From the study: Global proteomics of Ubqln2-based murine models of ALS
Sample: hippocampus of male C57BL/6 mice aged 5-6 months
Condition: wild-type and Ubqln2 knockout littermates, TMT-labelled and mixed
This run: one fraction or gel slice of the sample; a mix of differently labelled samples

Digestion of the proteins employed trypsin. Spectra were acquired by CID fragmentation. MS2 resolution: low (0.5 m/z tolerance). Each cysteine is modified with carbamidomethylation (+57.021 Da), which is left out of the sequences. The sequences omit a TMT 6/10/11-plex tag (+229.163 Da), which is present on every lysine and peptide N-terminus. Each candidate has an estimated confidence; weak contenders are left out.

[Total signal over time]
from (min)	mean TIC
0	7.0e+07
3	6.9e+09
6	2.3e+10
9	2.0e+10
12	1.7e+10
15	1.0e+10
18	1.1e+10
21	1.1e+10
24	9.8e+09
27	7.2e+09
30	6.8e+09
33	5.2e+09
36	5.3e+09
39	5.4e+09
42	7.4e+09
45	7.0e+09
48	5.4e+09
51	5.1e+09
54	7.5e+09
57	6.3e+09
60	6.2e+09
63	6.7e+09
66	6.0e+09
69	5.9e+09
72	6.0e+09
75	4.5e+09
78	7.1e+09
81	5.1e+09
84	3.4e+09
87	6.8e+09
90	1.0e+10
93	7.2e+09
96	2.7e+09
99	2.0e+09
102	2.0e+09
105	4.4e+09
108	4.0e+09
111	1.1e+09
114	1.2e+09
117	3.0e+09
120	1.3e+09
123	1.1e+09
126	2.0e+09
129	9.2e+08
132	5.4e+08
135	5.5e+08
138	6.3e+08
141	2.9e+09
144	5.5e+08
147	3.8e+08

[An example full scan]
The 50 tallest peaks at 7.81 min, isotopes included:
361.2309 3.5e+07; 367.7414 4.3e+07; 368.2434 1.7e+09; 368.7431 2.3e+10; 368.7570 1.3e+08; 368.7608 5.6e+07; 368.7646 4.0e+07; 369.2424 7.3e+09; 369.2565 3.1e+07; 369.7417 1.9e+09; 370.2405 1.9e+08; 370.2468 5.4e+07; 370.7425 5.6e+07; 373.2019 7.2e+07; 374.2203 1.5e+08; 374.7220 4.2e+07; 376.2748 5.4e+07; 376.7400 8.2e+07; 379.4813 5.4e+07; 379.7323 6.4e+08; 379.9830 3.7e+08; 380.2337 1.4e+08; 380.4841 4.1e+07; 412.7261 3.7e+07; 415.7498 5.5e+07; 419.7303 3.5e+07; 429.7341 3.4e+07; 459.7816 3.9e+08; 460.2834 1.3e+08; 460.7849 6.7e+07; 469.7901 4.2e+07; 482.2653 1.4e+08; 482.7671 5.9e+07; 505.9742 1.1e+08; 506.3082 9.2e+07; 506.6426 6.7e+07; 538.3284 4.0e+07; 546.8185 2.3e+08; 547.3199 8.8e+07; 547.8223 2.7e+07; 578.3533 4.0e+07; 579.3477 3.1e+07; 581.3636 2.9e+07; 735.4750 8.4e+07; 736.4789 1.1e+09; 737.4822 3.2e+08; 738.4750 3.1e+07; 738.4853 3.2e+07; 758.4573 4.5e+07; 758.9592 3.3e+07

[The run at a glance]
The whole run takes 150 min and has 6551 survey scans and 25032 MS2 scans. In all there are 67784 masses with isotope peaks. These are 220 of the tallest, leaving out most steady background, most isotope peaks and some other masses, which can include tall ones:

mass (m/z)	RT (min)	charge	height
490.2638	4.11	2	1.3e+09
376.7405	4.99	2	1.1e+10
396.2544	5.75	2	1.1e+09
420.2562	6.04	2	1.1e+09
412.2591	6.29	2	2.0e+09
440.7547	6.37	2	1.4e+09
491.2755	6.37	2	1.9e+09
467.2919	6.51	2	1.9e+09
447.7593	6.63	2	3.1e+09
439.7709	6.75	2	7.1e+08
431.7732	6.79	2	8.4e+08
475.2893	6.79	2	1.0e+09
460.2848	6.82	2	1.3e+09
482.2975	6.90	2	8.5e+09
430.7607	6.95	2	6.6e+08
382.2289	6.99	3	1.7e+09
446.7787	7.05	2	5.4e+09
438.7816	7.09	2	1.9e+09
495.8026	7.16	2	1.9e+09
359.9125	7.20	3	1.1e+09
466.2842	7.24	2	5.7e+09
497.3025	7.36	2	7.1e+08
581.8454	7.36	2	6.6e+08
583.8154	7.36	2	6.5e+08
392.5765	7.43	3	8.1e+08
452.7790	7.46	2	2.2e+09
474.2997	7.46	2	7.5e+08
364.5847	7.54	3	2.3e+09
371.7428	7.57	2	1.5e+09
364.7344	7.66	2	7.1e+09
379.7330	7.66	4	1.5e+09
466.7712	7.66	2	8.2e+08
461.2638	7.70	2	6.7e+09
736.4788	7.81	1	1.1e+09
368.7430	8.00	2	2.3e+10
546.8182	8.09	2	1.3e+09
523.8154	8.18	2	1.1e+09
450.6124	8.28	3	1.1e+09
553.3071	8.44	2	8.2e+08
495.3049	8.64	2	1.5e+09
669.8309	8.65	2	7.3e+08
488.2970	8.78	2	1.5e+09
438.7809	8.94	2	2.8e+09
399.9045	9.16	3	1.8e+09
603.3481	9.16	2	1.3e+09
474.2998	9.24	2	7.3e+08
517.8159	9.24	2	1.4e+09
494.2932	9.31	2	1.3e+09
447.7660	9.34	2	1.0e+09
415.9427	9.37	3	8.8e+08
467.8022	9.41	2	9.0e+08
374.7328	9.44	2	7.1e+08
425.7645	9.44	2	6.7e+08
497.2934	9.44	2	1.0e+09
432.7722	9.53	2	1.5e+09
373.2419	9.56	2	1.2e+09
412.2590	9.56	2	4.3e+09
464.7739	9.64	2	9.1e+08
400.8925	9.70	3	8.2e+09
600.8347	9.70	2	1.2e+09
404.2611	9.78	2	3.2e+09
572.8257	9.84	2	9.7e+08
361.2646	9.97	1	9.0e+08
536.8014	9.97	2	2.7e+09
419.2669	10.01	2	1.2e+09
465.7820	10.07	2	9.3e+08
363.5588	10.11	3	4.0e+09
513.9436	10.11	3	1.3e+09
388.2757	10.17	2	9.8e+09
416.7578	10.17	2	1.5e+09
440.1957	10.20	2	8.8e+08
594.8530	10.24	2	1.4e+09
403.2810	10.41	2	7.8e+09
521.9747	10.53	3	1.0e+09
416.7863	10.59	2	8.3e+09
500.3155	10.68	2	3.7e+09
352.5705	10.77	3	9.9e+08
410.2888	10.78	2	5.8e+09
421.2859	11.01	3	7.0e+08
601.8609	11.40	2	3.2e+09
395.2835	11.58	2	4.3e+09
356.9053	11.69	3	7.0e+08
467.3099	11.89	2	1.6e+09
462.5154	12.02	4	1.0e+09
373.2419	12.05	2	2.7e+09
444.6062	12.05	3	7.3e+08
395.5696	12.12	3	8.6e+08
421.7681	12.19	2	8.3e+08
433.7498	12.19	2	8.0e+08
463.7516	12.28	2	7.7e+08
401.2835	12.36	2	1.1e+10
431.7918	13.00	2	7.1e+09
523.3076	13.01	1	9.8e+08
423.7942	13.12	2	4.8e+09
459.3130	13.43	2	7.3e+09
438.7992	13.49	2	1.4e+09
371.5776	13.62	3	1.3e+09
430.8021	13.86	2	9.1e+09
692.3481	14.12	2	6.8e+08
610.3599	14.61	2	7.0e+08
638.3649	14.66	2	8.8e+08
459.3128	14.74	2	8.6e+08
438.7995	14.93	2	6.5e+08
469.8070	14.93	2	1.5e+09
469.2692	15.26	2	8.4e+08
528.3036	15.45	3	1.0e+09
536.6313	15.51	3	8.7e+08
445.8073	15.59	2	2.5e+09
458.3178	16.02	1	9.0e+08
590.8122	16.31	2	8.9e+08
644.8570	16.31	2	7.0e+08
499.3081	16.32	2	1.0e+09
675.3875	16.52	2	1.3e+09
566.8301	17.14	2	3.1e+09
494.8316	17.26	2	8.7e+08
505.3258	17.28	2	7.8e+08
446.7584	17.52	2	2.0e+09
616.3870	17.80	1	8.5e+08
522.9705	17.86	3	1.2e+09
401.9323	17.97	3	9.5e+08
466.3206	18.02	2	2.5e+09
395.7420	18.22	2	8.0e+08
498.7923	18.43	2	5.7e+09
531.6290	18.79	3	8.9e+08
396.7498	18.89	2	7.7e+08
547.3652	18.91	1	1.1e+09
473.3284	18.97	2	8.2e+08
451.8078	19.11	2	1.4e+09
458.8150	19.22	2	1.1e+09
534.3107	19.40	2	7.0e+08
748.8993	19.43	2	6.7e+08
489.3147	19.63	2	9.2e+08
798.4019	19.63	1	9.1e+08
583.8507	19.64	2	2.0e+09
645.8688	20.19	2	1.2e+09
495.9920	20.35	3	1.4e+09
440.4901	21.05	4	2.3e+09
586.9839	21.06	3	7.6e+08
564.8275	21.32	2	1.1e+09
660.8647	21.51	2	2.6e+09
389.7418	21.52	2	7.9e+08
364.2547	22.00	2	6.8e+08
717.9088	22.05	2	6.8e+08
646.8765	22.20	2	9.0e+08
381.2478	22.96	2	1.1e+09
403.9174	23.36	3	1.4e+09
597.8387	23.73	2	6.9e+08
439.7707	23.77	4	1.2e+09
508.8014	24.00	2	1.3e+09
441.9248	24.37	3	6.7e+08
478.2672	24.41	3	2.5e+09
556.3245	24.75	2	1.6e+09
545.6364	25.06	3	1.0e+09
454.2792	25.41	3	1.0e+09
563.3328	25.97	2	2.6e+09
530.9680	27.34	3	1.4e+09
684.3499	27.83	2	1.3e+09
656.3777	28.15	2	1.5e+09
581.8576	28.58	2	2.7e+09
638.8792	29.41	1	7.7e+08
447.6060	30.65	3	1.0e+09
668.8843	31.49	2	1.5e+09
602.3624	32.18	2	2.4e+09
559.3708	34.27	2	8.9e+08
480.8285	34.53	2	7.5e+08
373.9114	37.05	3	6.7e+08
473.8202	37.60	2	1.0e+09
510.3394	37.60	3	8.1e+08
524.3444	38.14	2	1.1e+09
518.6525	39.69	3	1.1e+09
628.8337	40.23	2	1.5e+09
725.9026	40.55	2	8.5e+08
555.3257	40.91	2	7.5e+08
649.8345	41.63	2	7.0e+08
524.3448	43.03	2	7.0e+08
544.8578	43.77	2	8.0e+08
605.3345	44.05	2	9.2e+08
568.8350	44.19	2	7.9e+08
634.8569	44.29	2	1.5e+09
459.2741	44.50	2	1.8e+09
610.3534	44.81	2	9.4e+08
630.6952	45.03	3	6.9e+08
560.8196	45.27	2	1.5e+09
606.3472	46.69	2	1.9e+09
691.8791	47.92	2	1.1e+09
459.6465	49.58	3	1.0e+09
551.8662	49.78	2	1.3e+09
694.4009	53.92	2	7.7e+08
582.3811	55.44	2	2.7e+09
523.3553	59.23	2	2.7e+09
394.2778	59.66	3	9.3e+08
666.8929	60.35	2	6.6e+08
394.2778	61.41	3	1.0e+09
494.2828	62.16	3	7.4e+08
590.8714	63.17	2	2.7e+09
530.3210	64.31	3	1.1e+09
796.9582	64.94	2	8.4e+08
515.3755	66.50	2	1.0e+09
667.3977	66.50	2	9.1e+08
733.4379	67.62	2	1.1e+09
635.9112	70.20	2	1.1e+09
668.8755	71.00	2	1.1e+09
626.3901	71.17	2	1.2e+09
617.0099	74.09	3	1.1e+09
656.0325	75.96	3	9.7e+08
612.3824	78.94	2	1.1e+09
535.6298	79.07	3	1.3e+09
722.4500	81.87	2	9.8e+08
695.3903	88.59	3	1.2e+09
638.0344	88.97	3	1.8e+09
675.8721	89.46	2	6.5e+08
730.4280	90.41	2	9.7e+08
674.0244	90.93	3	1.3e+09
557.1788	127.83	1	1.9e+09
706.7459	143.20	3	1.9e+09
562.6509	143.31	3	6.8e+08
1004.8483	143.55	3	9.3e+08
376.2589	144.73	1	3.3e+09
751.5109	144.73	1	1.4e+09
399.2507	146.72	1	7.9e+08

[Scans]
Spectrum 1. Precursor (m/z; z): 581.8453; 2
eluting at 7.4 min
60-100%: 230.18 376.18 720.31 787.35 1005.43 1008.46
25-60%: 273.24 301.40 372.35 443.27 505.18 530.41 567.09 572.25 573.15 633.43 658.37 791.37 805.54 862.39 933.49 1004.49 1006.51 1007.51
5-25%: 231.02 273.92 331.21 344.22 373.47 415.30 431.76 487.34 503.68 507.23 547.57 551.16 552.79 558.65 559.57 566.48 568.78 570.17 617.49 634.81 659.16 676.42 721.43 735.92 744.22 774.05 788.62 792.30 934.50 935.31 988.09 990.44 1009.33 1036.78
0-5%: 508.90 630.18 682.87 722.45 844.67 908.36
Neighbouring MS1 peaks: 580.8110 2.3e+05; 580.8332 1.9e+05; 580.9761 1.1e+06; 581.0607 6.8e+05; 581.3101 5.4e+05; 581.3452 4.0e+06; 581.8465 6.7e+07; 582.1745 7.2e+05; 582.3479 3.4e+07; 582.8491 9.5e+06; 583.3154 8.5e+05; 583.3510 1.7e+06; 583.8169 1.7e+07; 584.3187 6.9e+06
Fragment assignments:
m/z 376.18: y1
m/z 505.18: y2
m/z 633.43: y3
m/z 720.31: y4
m/z 791.37: y5
m/z 862.39: y6
m/z 431.76: y6^2+
m/z 301.40: b1
m/z 372.35: b2
m/z 443.27: b3
m/z 530.41: b4
m/z 658.37: b5
m/z 787.35: b6
m/z 487.34: y2-H2O
m/z 273.24: a1
m/z 344.22: a2
m/z 415.30: a3
m/z 573.15: precursor-H2O^2+
m/z 373.47: b2 isotope
m/z 721.43: y4 isotope
m/z 792.30: y5 isotope
Sequences that fit:
#1 AAASQEK	99%

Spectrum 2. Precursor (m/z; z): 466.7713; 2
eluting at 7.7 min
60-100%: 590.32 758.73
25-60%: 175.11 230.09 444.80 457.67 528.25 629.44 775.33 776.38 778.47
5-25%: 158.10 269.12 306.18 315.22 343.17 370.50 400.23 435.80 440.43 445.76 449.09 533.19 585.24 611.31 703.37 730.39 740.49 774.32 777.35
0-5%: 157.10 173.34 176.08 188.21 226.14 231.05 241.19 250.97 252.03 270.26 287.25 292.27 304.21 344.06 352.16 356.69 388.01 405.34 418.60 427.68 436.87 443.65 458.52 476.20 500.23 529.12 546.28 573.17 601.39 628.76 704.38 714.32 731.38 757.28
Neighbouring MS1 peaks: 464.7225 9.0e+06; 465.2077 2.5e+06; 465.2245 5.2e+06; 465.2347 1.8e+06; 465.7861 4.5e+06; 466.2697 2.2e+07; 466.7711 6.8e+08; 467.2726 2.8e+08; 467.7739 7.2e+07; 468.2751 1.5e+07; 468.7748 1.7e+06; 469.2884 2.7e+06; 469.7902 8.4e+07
Fragment assignments:
m/z 175.11: y1
m/z 304.21: y2
m/z 476.20: y4
m/z 533.19: y5
m/z 590.32: y6
m/z 343.17: b1
m/z 400.23: b2
m/z 528.25: b4
m/z 629.44: b5
m/z 158.10: y1-NH3
m/z 611.31: b5-H2O
m/z 740.49: b6-H2O
m/z 315.22: a1
m/z 601.39: a5
m/z 730.39: a6
m/z 457.67: precursor-H2O^2+
m/z 529.12: b4 isotope
Sequences that fit:
#1 IGGATER	99%

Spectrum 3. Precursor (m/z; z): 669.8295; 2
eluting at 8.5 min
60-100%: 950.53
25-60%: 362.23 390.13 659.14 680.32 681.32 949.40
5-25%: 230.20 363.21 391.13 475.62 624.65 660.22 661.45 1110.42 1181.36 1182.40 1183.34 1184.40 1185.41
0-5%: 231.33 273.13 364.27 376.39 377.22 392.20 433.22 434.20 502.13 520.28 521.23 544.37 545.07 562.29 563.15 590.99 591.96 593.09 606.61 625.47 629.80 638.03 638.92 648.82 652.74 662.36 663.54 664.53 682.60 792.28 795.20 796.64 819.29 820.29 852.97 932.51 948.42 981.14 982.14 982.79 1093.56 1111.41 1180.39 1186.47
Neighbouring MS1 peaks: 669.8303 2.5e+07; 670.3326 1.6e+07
Fragment assignments:
m/z 433.22: y2
m/z 520.28: y3
m/z 680.32: y4
m/z 795.20: y5
m/z 949.40: y7
m/z 475.62: y7^2+
m/z 390.13: b1
m/z 659.14: b4
m/z 819.29: b5
m/z 362.23: a1
m/z 434.20: y2 isotope
Sequences that fit:
#1 CPGDCSGK	99%

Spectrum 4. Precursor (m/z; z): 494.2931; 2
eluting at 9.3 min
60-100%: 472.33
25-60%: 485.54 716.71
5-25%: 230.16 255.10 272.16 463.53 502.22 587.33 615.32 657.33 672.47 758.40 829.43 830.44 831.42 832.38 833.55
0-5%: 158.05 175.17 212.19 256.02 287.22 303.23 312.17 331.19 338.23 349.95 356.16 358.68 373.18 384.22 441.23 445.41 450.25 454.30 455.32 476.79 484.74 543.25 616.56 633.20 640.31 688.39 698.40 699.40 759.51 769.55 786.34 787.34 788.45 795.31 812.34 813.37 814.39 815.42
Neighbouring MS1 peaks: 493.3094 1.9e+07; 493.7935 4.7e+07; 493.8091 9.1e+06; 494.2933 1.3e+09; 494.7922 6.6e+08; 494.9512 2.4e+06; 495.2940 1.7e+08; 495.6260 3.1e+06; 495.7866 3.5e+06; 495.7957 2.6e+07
Fragment assignments:
m/z 175.17: y1
m/z 272.16: y2
m/z 373.18: y3
m/z 543.25: y5
m/z 657.33: y6
m/z 331.19: b1
m/z 502.22: b3
m/z 615.32: b4
m/z 813.37: b6
m/z 158.05: y1-NH3
m/z 255.10: y2-NH3
m/z 356.16: y3-NH3
m/z 698.40: b5-H2O
m/z 587.33: a4
m/z 688.39: a5
m/z 485.54: precursor-H2O^2+
m/z 814.39: b6 isotope
Sequences that fit:
#1 TNGITPR	99%

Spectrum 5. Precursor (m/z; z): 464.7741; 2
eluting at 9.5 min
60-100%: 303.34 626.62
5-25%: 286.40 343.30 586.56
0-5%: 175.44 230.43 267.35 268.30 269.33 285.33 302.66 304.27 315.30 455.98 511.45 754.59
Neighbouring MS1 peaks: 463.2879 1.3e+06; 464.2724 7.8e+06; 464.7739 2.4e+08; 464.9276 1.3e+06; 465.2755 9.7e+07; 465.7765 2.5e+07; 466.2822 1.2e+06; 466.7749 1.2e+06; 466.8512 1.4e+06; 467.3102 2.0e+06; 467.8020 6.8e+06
Fragment assignments:
m/z 303.34: y3
m/z 586.56: y6
m/z 343.30: b1
m/z 626.62: b4
m/z 754.59: b6
m/z 285.33: y3-H2O
m/z 286.40: y3-NH3
m/z 315.30: a1
Sequences that fit:
#1 LGEPGAR	15%
#2 LGPDAAR	15%
#3 APLDAGR	5%
More than one sequence is compatible with the scan.

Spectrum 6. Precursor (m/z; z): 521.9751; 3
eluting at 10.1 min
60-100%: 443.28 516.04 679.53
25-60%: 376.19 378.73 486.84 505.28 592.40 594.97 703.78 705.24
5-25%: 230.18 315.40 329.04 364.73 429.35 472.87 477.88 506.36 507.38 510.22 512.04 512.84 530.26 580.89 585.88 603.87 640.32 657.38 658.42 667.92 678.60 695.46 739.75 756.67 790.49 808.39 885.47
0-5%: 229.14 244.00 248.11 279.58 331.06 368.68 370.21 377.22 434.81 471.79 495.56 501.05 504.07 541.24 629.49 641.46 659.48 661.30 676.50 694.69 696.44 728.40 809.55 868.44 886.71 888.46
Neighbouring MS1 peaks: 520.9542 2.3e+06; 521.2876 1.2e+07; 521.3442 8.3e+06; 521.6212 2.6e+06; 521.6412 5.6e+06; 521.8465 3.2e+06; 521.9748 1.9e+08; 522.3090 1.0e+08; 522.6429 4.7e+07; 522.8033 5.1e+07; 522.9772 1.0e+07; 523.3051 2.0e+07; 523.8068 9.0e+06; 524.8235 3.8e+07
Fragment assignments:
m/z 376.19: y1
m/z 505.28: y2
m/z 592.40: y3
m/z 679.53: y4
m/z 808.39: y5
m/z 657.38: b4
m/z 329.04: b4^2+
m/z 756.67: b5
m/z 378.73: b5^2+
m/z 885.47: b6
m/z 443.28: b6^2+
m/z 486.84: b7^2+
m/z 594.97: b9^2+
m/z 661.30: y4-H2O
m/z 640.32: b4-NH3
m/z 477.88: b7-H2O^2+
m/z 429.35: a2
m/z 530.26: b8^2+ or a3
m/z 516.04: precursor-H2O^3+
m/z 377.22: y1 isotope
m/z 506.36: y2 isotope
m/z 641.46: b4-NH3 isotope
m/z 809.55: y5 isotope
Sequences that fit:
#1 RATVVESSEK	99%

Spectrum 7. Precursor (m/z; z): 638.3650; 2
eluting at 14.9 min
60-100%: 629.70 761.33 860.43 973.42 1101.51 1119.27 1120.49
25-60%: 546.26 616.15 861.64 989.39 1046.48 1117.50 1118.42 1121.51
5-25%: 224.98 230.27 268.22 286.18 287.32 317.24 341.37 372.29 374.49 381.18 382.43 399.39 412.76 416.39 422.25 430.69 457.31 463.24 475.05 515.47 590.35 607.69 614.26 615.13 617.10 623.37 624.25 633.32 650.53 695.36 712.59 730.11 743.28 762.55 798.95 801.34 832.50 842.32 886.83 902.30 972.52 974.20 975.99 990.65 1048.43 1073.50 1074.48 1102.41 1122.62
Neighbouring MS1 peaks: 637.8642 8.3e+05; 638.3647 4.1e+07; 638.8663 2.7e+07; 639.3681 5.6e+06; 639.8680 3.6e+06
Fragment assignments:
m/z 801.34: y7
m/z 902.30: y8
m/z 989.39: y9
m/z 546.26: b4
m/z 633.32: b5
m/z 761.33: b6
m/z 860.43: b7
m/z 973.42: b8
m/z 1101.51: b9
m/z 457.31: b3-H2O
m/z 743.28: b6-H2O
m/z 842.32: b7-H2O
m/z 1073.50: a9
m/z 629.70: precursor-H2O^2+
m/z 1102.41: b9 isotope
Sequences that fit:
#1 GSTASQVLQR	99%

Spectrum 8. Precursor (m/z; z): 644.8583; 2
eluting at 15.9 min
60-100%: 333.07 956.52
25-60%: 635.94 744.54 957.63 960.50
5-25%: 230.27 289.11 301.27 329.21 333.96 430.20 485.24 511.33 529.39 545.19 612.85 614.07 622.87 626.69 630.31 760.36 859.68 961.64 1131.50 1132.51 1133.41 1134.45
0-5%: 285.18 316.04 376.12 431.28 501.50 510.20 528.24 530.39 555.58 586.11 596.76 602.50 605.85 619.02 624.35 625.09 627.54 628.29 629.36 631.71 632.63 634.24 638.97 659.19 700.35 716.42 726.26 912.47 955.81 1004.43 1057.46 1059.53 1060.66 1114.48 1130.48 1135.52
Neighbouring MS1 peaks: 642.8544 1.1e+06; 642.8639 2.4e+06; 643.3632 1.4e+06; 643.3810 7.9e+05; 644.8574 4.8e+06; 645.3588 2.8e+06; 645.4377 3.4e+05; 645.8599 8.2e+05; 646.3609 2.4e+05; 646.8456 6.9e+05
Fragment assignments:
m/z 333.07: y3
m/z 545.19: y5
m/z 659.19: y6
m/z 760.36: y7
m/z 859.68: y8
m/z 960.50: y9
m/z 329.21: b1
m/z 529.39: b3
m/z 630.31: b4
m/z 744.54: b5
m/z 956.52: b7
m/z 1057.46: b8
m/z 1114.48: b9
m/z 528.24: y5-NH3
m/z 511.33: b3-H2O
m/z 301.27: a1
m/z 501.50: a3
m/z 635.94: precursor-H2O^2+
m/z 530.39: b3 isotope
m/z 957.63: b7 isotope
m/z 961.64: y9 isotope
Sequences that fit:
#1 VTVTNPDTGR	99%

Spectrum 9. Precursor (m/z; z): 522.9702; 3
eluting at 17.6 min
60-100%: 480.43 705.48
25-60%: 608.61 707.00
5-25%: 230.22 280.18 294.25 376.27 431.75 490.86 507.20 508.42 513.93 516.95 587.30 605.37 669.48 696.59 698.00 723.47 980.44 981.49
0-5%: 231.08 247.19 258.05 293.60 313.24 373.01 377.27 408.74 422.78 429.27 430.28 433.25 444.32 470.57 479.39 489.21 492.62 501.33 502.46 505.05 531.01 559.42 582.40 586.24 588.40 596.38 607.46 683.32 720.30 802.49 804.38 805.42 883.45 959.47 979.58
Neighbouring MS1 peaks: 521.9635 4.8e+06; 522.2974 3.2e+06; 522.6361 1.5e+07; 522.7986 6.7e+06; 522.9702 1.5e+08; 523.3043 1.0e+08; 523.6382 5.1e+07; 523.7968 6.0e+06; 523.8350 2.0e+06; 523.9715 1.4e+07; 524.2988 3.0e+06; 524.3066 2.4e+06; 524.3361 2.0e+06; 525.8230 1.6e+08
Fragment assignments:
m/z 376.27: y1
m/z 507.20: y2
m/z 608.61: y3
m/z 723.47: y4
m/z 980.44: y6
m/z 490.86: y6^2+
m/z 294.25: b1^2+
m/z 422.78: b3^2+
m/z 480.43: b4^2+
m/z 531.01: b5^2+
m/z 596.38: b6^2+
m/z 433.25: y5-H2O^2+
m/z 559.42: a1
m/z 587.30: b1 or b6-H2O^2+
m/z 516.95: precursor-H2O^3+
m/z 377.27: y1 isotope
m/z 981.49: y6 isotope
Sequences that fit:
#1 KPCDTMK	99%

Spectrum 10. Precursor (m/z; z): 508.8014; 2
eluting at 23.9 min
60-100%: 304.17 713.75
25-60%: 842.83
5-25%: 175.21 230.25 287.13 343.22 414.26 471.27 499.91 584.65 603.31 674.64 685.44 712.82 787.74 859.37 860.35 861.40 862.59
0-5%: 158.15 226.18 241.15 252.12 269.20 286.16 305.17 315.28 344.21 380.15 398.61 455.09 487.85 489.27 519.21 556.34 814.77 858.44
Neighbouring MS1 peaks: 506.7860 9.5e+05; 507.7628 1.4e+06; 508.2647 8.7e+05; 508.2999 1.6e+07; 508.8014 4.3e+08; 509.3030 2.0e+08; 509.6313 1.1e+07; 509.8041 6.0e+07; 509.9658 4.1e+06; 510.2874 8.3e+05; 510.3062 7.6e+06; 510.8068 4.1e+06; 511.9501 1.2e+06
Fragment assignments:
m/z 175.21: y1
m/z 304.17: y2
m/z 603.31: y5
m/z 674.64: y6
m/z 343.22: b1
m/z 414.26: b2
m/z 471.27: b3
m/z 584.65: b4
m/z 713.75: b5
m/z 158.15: y1-NH3
m/z 286.16: y2-H2O
m/z 287.13: y2-NH3
m/z 315.28: a1
m/z 685.44: a5
m/z 499.91: precursor-H2O^2+
Sequences that fit:
#1 LAGIEER	90%
#2 LAGLEER	5%
The I/L forms fit the peaks equally well.

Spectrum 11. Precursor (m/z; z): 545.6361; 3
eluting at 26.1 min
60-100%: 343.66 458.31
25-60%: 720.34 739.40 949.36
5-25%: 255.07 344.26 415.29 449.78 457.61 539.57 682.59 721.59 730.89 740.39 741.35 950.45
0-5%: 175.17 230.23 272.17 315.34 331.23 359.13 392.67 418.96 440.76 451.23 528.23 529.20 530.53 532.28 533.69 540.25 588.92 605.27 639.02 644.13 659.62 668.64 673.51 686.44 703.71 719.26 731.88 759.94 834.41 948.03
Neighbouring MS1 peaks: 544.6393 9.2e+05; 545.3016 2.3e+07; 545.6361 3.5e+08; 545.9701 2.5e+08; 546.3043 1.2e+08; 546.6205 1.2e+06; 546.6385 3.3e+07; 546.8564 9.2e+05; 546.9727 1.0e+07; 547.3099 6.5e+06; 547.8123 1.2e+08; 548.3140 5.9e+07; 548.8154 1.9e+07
Fragment assignments:
m/z 272.17: y2
m/z 343.66: y4^2+
m/z 639.02: y9^2+
m/z 359.13: b1
m/z 605.27: b3
m/z 720.34: b4
m/z 834.41: b5
m/z 949.36: b6
m/z 682.59: b8^2+
m/z 730.89: b9^2+
m/z 255.07: y2-NH3
m/z 458.31: b2 or y6^2+
m/z 539.57: precursor-H2O^3+
m/z 950.45: b6 isotope
Sequences that fit:
#1 EVFDNDGKPR	99%

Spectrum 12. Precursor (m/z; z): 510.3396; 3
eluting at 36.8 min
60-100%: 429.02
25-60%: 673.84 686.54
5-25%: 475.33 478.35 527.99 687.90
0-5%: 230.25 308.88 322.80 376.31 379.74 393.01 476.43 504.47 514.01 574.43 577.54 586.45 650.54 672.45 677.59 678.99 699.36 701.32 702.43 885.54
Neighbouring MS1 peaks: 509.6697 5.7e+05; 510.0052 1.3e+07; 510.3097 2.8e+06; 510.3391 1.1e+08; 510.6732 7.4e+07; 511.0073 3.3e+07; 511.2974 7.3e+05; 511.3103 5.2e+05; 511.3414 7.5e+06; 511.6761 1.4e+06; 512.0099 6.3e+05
Fragment assignments:
m/z 376.31: y1
m/z 475.33: y2
m/z 574.43: y3
m/z 885.54: y6
m/z 322.80: b2^2+
m/z 429.02: b4^2+
m/z 478.35: b5^2+
m/z 527.99: b6^2+
m/z 577.54: b7^2+
m/z 476.43: y2 isotope
Sequences that fit:
#1 GKPDVVVK	99%

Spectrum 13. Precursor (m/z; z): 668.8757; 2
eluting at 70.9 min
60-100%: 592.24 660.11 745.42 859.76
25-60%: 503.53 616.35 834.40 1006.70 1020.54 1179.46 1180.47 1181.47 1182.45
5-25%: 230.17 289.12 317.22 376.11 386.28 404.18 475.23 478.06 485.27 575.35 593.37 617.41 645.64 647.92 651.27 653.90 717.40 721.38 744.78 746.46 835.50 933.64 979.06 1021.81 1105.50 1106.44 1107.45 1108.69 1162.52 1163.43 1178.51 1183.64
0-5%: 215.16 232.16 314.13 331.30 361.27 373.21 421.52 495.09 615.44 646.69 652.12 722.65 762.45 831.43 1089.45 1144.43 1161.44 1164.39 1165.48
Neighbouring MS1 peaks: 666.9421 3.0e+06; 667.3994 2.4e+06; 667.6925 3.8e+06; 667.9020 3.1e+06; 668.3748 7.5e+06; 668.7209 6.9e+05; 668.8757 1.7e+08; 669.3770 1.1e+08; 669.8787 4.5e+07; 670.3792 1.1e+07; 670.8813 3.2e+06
Fragment assignments:
m/z 232.16: y2
m/z 331.30: y3
m/z 592.24: y5
m/z 721.38: y6
m/z 361.27: y6^2+
m/z 834.40: y7
m/z 933.64: y8
m/z 1020.54: y9
m/z 317.22: b1
m/z 404.18: b2
m/z 503.53: b3
m/z 616.35: b4
m/z 745.42: b5
m/z 1006.70: b7
m/z 1105.50: b8
m/z 1162.52: b9
m/z 215.16: y2-NH3
m/z 314.13: y3-NH3
m/z 575.35: y5-NH3
m/z 386.28: b2-H2O
m/z 485.27: b3-H2O
m/z 289.12: a1
m/z 376.11: a2
m/z 475.23: a3
m/z 717.40: a5
m/z 831.43: a6
m/z 660.11: precursor-H2O^2+
m/z 593.37: y5 isotope
m/z 617.41: b4 isotope
m/z 746.46: b5 isotope
m/z 835.50: y7 isotope
m/z 1106.44: b8 isotope
m/z 1163.43: b9 isotope
Sequences that fit:
#1 SSVLENFVGR	99%

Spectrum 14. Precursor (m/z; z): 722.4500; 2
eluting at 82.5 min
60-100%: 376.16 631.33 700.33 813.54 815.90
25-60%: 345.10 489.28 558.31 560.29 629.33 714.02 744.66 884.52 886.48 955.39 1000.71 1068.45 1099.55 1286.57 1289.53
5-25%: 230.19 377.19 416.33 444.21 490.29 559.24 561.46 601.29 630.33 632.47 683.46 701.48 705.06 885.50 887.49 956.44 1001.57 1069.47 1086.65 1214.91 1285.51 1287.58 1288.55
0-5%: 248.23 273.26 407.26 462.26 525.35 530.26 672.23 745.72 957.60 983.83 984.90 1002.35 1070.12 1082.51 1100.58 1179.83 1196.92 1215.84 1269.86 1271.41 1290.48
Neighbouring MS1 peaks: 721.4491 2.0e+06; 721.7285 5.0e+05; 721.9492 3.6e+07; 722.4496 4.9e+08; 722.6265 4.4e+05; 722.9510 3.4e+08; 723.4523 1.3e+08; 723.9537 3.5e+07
Fragment assignments:
m/z 376.16: y1
m/z 489.28: y2
m/z 560.29: y3
m/z 631.33: y4
m/z 744.66: y5
m/z 886.48: y7
m/z 1000.71: y8
m/z 1099.55: y9
m/z 345.10: b1
m/z 444.21: b2
m/z 558.31: b3
m/z 629.33: b4
m/z 700.33: b5
m/z 813.54: b6
m/z 884.52: b7
m/z 955.39: b8
m/z 1068.45: b9
m/z 1082.51: y9-NH3
m/z 683.46: b5-NH3
m/z 416.33: a2
m/z 530.26: a3
m/z 601.29: a4
m/z 672.23: a5
m/z 377.19: y1 isotope
m/z 490.29: y2 isotope
m/z 559.24: b3 isotope
m/z 561.46: y3 isotope
m/z 630.33: b4 isotope
m/z 632.47: y4 isotope
m/z 701.48: b5 isotope
m/z 745.72: y5 isotope
m/z 885.50: b7 isotope
m/z 887.49: y7 isotope
m/z 956.44: b8 isotope
m/z 1001.57: y8 isotope
m/z 1069.47: b9 isotope
m/z 1100.58: y9 isotope
Sequences that fit:
#1 DVNAAIAAIK	99%

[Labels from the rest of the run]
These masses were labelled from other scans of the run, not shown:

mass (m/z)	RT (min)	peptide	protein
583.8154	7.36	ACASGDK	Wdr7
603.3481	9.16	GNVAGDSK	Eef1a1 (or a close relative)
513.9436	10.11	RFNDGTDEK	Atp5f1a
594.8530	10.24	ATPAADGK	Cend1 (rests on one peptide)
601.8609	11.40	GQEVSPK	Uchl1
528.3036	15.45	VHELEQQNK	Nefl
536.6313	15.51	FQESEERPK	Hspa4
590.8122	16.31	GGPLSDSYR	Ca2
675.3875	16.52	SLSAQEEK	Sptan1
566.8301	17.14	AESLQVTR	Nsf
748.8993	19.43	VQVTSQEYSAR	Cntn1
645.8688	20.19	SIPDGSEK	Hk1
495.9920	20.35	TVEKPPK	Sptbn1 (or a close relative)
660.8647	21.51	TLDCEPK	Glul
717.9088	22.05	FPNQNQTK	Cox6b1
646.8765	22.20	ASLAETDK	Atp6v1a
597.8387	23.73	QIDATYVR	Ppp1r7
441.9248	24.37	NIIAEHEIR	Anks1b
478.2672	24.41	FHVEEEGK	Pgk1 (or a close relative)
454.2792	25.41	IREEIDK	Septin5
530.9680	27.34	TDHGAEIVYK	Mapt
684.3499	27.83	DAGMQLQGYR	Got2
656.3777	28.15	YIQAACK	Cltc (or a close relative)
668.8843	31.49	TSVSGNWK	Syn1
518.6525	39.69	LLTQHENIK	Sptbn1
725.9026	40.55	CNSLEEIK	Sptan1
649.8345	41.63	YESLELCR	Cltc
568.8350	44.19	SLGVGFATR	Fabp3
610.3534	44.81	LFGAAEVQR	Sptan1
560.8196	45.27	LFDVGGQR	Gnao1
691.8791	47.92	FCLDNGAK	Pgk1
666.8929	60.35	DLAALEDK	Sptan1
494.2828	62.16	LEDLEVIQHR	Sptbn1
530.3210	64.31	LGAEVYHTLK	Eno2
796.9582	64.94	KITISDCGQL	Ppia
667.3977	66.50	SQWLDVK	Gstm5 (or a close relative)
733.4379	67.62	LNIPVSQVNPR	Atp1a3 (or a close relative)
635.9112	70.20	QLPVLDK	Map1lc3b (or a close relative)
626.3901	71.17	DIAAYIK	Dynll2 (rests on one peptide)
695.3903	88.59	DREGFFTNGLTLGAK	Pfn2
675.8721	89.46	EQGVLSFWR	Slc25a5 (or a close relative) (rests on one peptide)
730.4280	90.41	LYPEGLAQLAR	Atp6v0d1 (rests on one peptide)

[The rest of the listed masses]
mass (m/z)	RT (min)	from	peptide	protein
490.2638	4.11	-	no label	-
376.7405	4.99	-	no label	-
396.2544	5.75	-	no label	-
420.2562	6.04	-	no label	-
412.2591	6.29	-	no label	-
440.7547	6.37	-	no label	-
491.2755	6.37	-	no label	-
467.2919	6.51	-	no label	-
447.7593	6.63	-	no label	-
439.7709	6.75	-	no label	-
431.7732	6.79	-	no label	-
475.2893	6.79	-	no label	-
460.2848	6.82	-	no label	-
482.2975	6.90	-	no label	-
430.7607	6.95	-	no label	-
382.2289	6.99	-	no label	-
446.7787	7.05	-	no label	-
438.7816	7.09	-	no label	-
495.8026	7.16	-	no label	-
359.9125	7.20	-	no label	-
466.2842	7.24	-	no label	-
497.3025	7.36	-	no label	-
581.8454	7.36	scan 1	AAASQEK	Stk39
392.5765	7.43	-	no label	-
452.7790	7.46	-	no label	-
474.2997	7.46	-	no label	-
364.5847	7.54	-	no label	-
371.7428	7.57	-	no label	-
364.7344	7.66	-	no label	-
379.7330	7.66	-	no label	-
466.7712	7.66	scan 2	IGGATER	Fh
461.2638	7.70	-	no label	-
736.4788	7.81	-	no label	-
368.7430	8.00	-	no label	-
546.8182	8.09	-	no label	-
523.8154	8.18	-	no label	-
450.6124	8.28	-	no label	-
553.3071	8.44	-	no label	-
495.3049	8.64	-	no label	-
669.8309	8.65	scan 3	CPGDCSGK	Tnr
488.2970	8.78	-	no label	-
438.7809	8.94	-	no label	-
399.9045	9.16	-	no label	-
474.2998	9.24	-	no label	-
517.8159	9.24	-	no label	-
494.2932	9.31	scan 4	TNGITPR	Pygm (or a close relative)
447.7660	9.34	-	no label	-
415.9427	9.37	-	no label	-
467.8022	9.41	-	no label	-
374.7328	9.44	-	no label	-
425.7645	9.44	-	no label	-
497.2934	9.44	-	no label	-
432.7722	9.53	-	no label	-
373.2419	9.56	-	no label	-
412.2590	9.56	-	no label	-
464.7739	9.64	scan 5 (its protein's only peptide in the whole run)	LGEPGAR (only a guess)	ERFL, if the peptide is right (rests on one peptide)
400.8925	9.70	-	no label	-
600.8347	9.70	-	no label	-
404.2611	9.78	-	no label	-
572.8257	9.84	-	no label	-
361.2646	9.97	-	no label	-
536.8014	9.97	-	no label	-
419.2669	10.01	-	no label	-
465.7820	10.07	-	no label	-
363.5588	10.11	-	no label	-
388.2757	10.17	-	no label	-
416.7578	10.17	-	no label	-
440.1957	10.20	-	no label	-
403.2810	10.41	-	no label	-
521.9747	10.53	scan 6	RATVVESSEK	Ywhag
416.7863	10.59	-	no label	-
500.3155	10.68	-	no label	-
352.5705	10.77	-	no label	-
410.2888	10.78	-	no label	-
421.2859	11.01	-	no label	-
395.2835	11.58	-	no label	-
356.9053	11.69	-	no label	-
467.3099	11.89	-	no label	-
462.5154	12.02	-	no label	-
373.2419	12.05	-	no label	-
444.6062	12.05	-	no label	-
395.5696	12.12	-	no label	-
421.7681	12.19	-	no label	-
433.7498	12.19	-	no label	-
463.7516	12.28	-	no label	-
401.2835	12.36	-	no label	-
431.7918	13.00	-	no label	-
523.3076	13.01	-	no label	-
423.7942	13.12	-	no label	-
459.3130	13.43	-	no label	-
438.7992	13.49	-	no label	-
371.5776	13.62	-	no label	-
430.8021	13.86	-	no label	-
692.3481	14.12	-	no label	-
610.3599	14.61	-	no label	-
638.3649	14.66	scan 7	GSTASQVLQR	Slc25a3
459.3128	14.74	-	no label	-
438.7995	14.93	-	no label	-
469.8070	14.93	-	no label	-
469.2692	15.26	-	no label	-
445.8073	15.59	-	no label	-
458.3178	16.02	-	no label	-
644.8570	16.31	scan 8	VTVTNPDTGR	Cntn1
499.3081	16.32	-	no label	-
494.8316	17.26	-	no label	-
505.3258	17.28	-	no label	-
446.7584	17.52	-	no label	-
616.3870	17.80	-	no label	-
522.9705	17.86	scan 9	KPCDTMK	Gria2 (or a close relative)
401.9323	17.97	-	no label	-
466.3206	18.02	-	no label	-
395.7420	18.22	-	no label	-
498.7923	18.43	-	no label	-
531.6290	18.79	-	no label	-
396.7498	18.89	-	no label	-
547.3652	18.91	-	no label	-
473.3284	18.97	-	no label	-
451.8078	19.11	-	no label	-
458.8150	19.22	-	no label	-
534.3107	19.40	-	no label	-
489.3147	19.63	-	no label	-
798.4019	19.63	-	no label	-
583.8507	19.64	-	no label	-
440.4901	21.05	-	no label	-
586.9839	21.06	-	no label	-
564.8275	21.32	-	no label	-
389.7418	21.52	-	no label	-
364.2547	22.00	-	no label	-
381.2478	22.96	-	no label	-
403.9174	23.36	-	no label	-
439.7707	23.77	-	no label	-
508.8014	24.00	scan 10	LAGIEER	Sptbn1
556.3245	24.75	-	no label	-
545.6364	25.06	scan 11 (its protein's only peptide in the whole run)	EVFDNDGKPR	Ppp3ca (rests on one peptide)
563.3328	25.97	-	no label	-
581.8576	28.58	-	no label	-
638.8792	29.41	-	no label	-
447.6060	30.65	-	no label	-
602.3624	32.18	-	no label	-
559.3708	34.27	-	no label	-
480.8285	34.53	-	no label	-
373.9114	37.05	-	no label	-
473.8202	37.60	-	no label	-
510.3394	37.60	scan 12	GKPDVVVK	Acat1
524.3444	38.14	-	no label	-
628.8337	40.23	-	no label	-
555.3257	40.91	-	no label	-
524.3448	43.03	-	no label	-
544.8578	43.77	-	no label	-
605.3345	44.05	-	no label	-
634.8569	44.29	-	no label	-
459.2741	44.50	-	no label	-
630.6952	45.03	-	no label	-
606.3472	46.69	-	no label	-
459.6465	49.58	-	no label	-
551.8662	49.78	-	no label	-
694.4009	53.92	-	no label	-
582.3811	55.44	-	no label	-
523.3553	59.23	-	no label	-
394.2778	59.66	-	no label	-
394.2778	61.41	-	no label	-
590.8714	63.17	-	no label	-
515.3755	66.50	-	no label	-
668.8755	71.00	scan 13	SSVLENFVGR	Dnm1 (or a close relative)
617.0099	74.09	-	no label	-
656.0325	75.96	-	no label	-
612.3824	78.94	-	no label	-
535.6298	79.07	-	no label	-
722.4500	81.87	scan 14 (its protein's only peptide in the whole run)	DVNAAIAAIK	Tuba4a (rests on one peptide)
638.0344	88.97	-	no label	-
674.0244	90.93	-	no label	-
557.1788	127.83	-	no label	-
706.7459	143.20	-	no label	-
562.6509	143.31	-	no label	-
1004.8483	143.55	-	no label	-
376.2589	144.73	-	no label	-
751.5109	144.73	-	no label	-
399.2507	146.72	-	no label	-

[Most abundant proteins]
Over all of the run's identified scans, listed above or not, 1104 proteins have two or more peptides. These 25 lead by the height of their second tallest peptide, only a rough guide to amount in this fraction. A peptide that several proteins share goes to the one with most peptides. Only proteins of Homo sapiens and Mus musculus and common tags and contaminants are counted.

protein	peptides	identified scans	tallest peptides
Spectrin beta chain, non-erythrocytic 1 (Sptbn1, Q62261)	22	32	1.4e+09 1.3e+09 1.1e+09
Actin, cytoplasmic 2 (Actg1, P63260)	7	65	3.0e+09 1.1e+09 4.4e+07
Phosphoglycerate kinase 1 (Pgk1, P09411)	7	13	2.5e+09 1.1e+09 7.4e+07
Spectrin alpha chain, non-erythrocytic 1 (Sptan1, P16546)	16	31	1.3e+09 9.4e+08 8.5e+08
Hexokinase-1 (Hk1, P17710)	6	14	1.2e+09 8.2e+08 3.3e+08
Clathrin heavy chain 1 (Cltc, Q68FD5)	12	21	1.5e+09 7.0e+08 3.9e+08
Contactin-1 (Cntn1, P12960)	8	15	7.0e+08 6.7e+08 9.6e+07
Cytochrome c oxidase subunit 6B1 (Cox6b1, P56391)	3	6	6.8e+08 6.3e+08 7.5e+06
ATP synthase F(1) complex subunit alpha, mitochondrial (Atp5f1a, Q03265)	6	6	1.3e+09 5.5e+08 9.3e+07
Septin-5 (Septin5, Q9Z2Q6)	7	11	1.0e+09 5.4e+08 2.6e+08
Elongation factor 1-alpha 1 (Eef1a1, P10126) (or a close relative)	7	8	1.3e+09 5.1e+08 8.5e+07
Synapsin-1 (Syn1, O88935)	7	28	1.5e+09 4.3e+08 4.6e+07
Microtubule-associated protein tau (Mapt, P10637)	5	24	1.4e+09 4.2e+08 1.9e+08
Gamma-enolase (Eno2, P17183)	3	3	1.1e+09 4.2e+08 6.1e+06
Microtubule-associated protein 2 (Map2, P20357)	14	32	5.7e+08 4.0e+08 3.9e+08
Dynamin-1 (Dnm1, P39053)	6	8	1.1e+09 3.9e+08 1.2e+08
Tubulin beta-3 chain (Tubb3, Q9ERD7)	6	24	5.6e+08 3.7e+08 4.5e+06
Vesicle-associated membrane protein-associated protein A (Vapa, Q9WV55)	3	3	5.3e+08 3.6e+08 0
Stress-70 protein, mitochondrial (Hspa9, P38647)	3	3	3.6e+08 3.2e+08 1.9e+08
Glyceraldehyde-3-phosphate dehydrogenase (Gapdh, P16858)	13	49	1.2e+09 3.1e+08 5.6e+07
Carbonic anhydrase 2 (Ca2, P00920)	3	5	8.9e+08 2.7e+08 4.3e+06
V-type proton ATPase catalytic subunit A (Atp6v1a, P50516)	7	14	9.0e+08 2.5e+08 4.3e+07
Heat shock 70 kDa protein 4 (Hspa4, Q61316)	6	12	8.7e+08 2.4e+08 1.5e+08
Glycogen phosphorylase, muscle form (Pygm, Q9WUB3)	4	4	1.3e+09 2.3e+08 9.7e+07
Aspartate aminotransferase, mitochondrial (Got2, P05202)	8	19	1.3e+09 2.2e+08 1.5e+08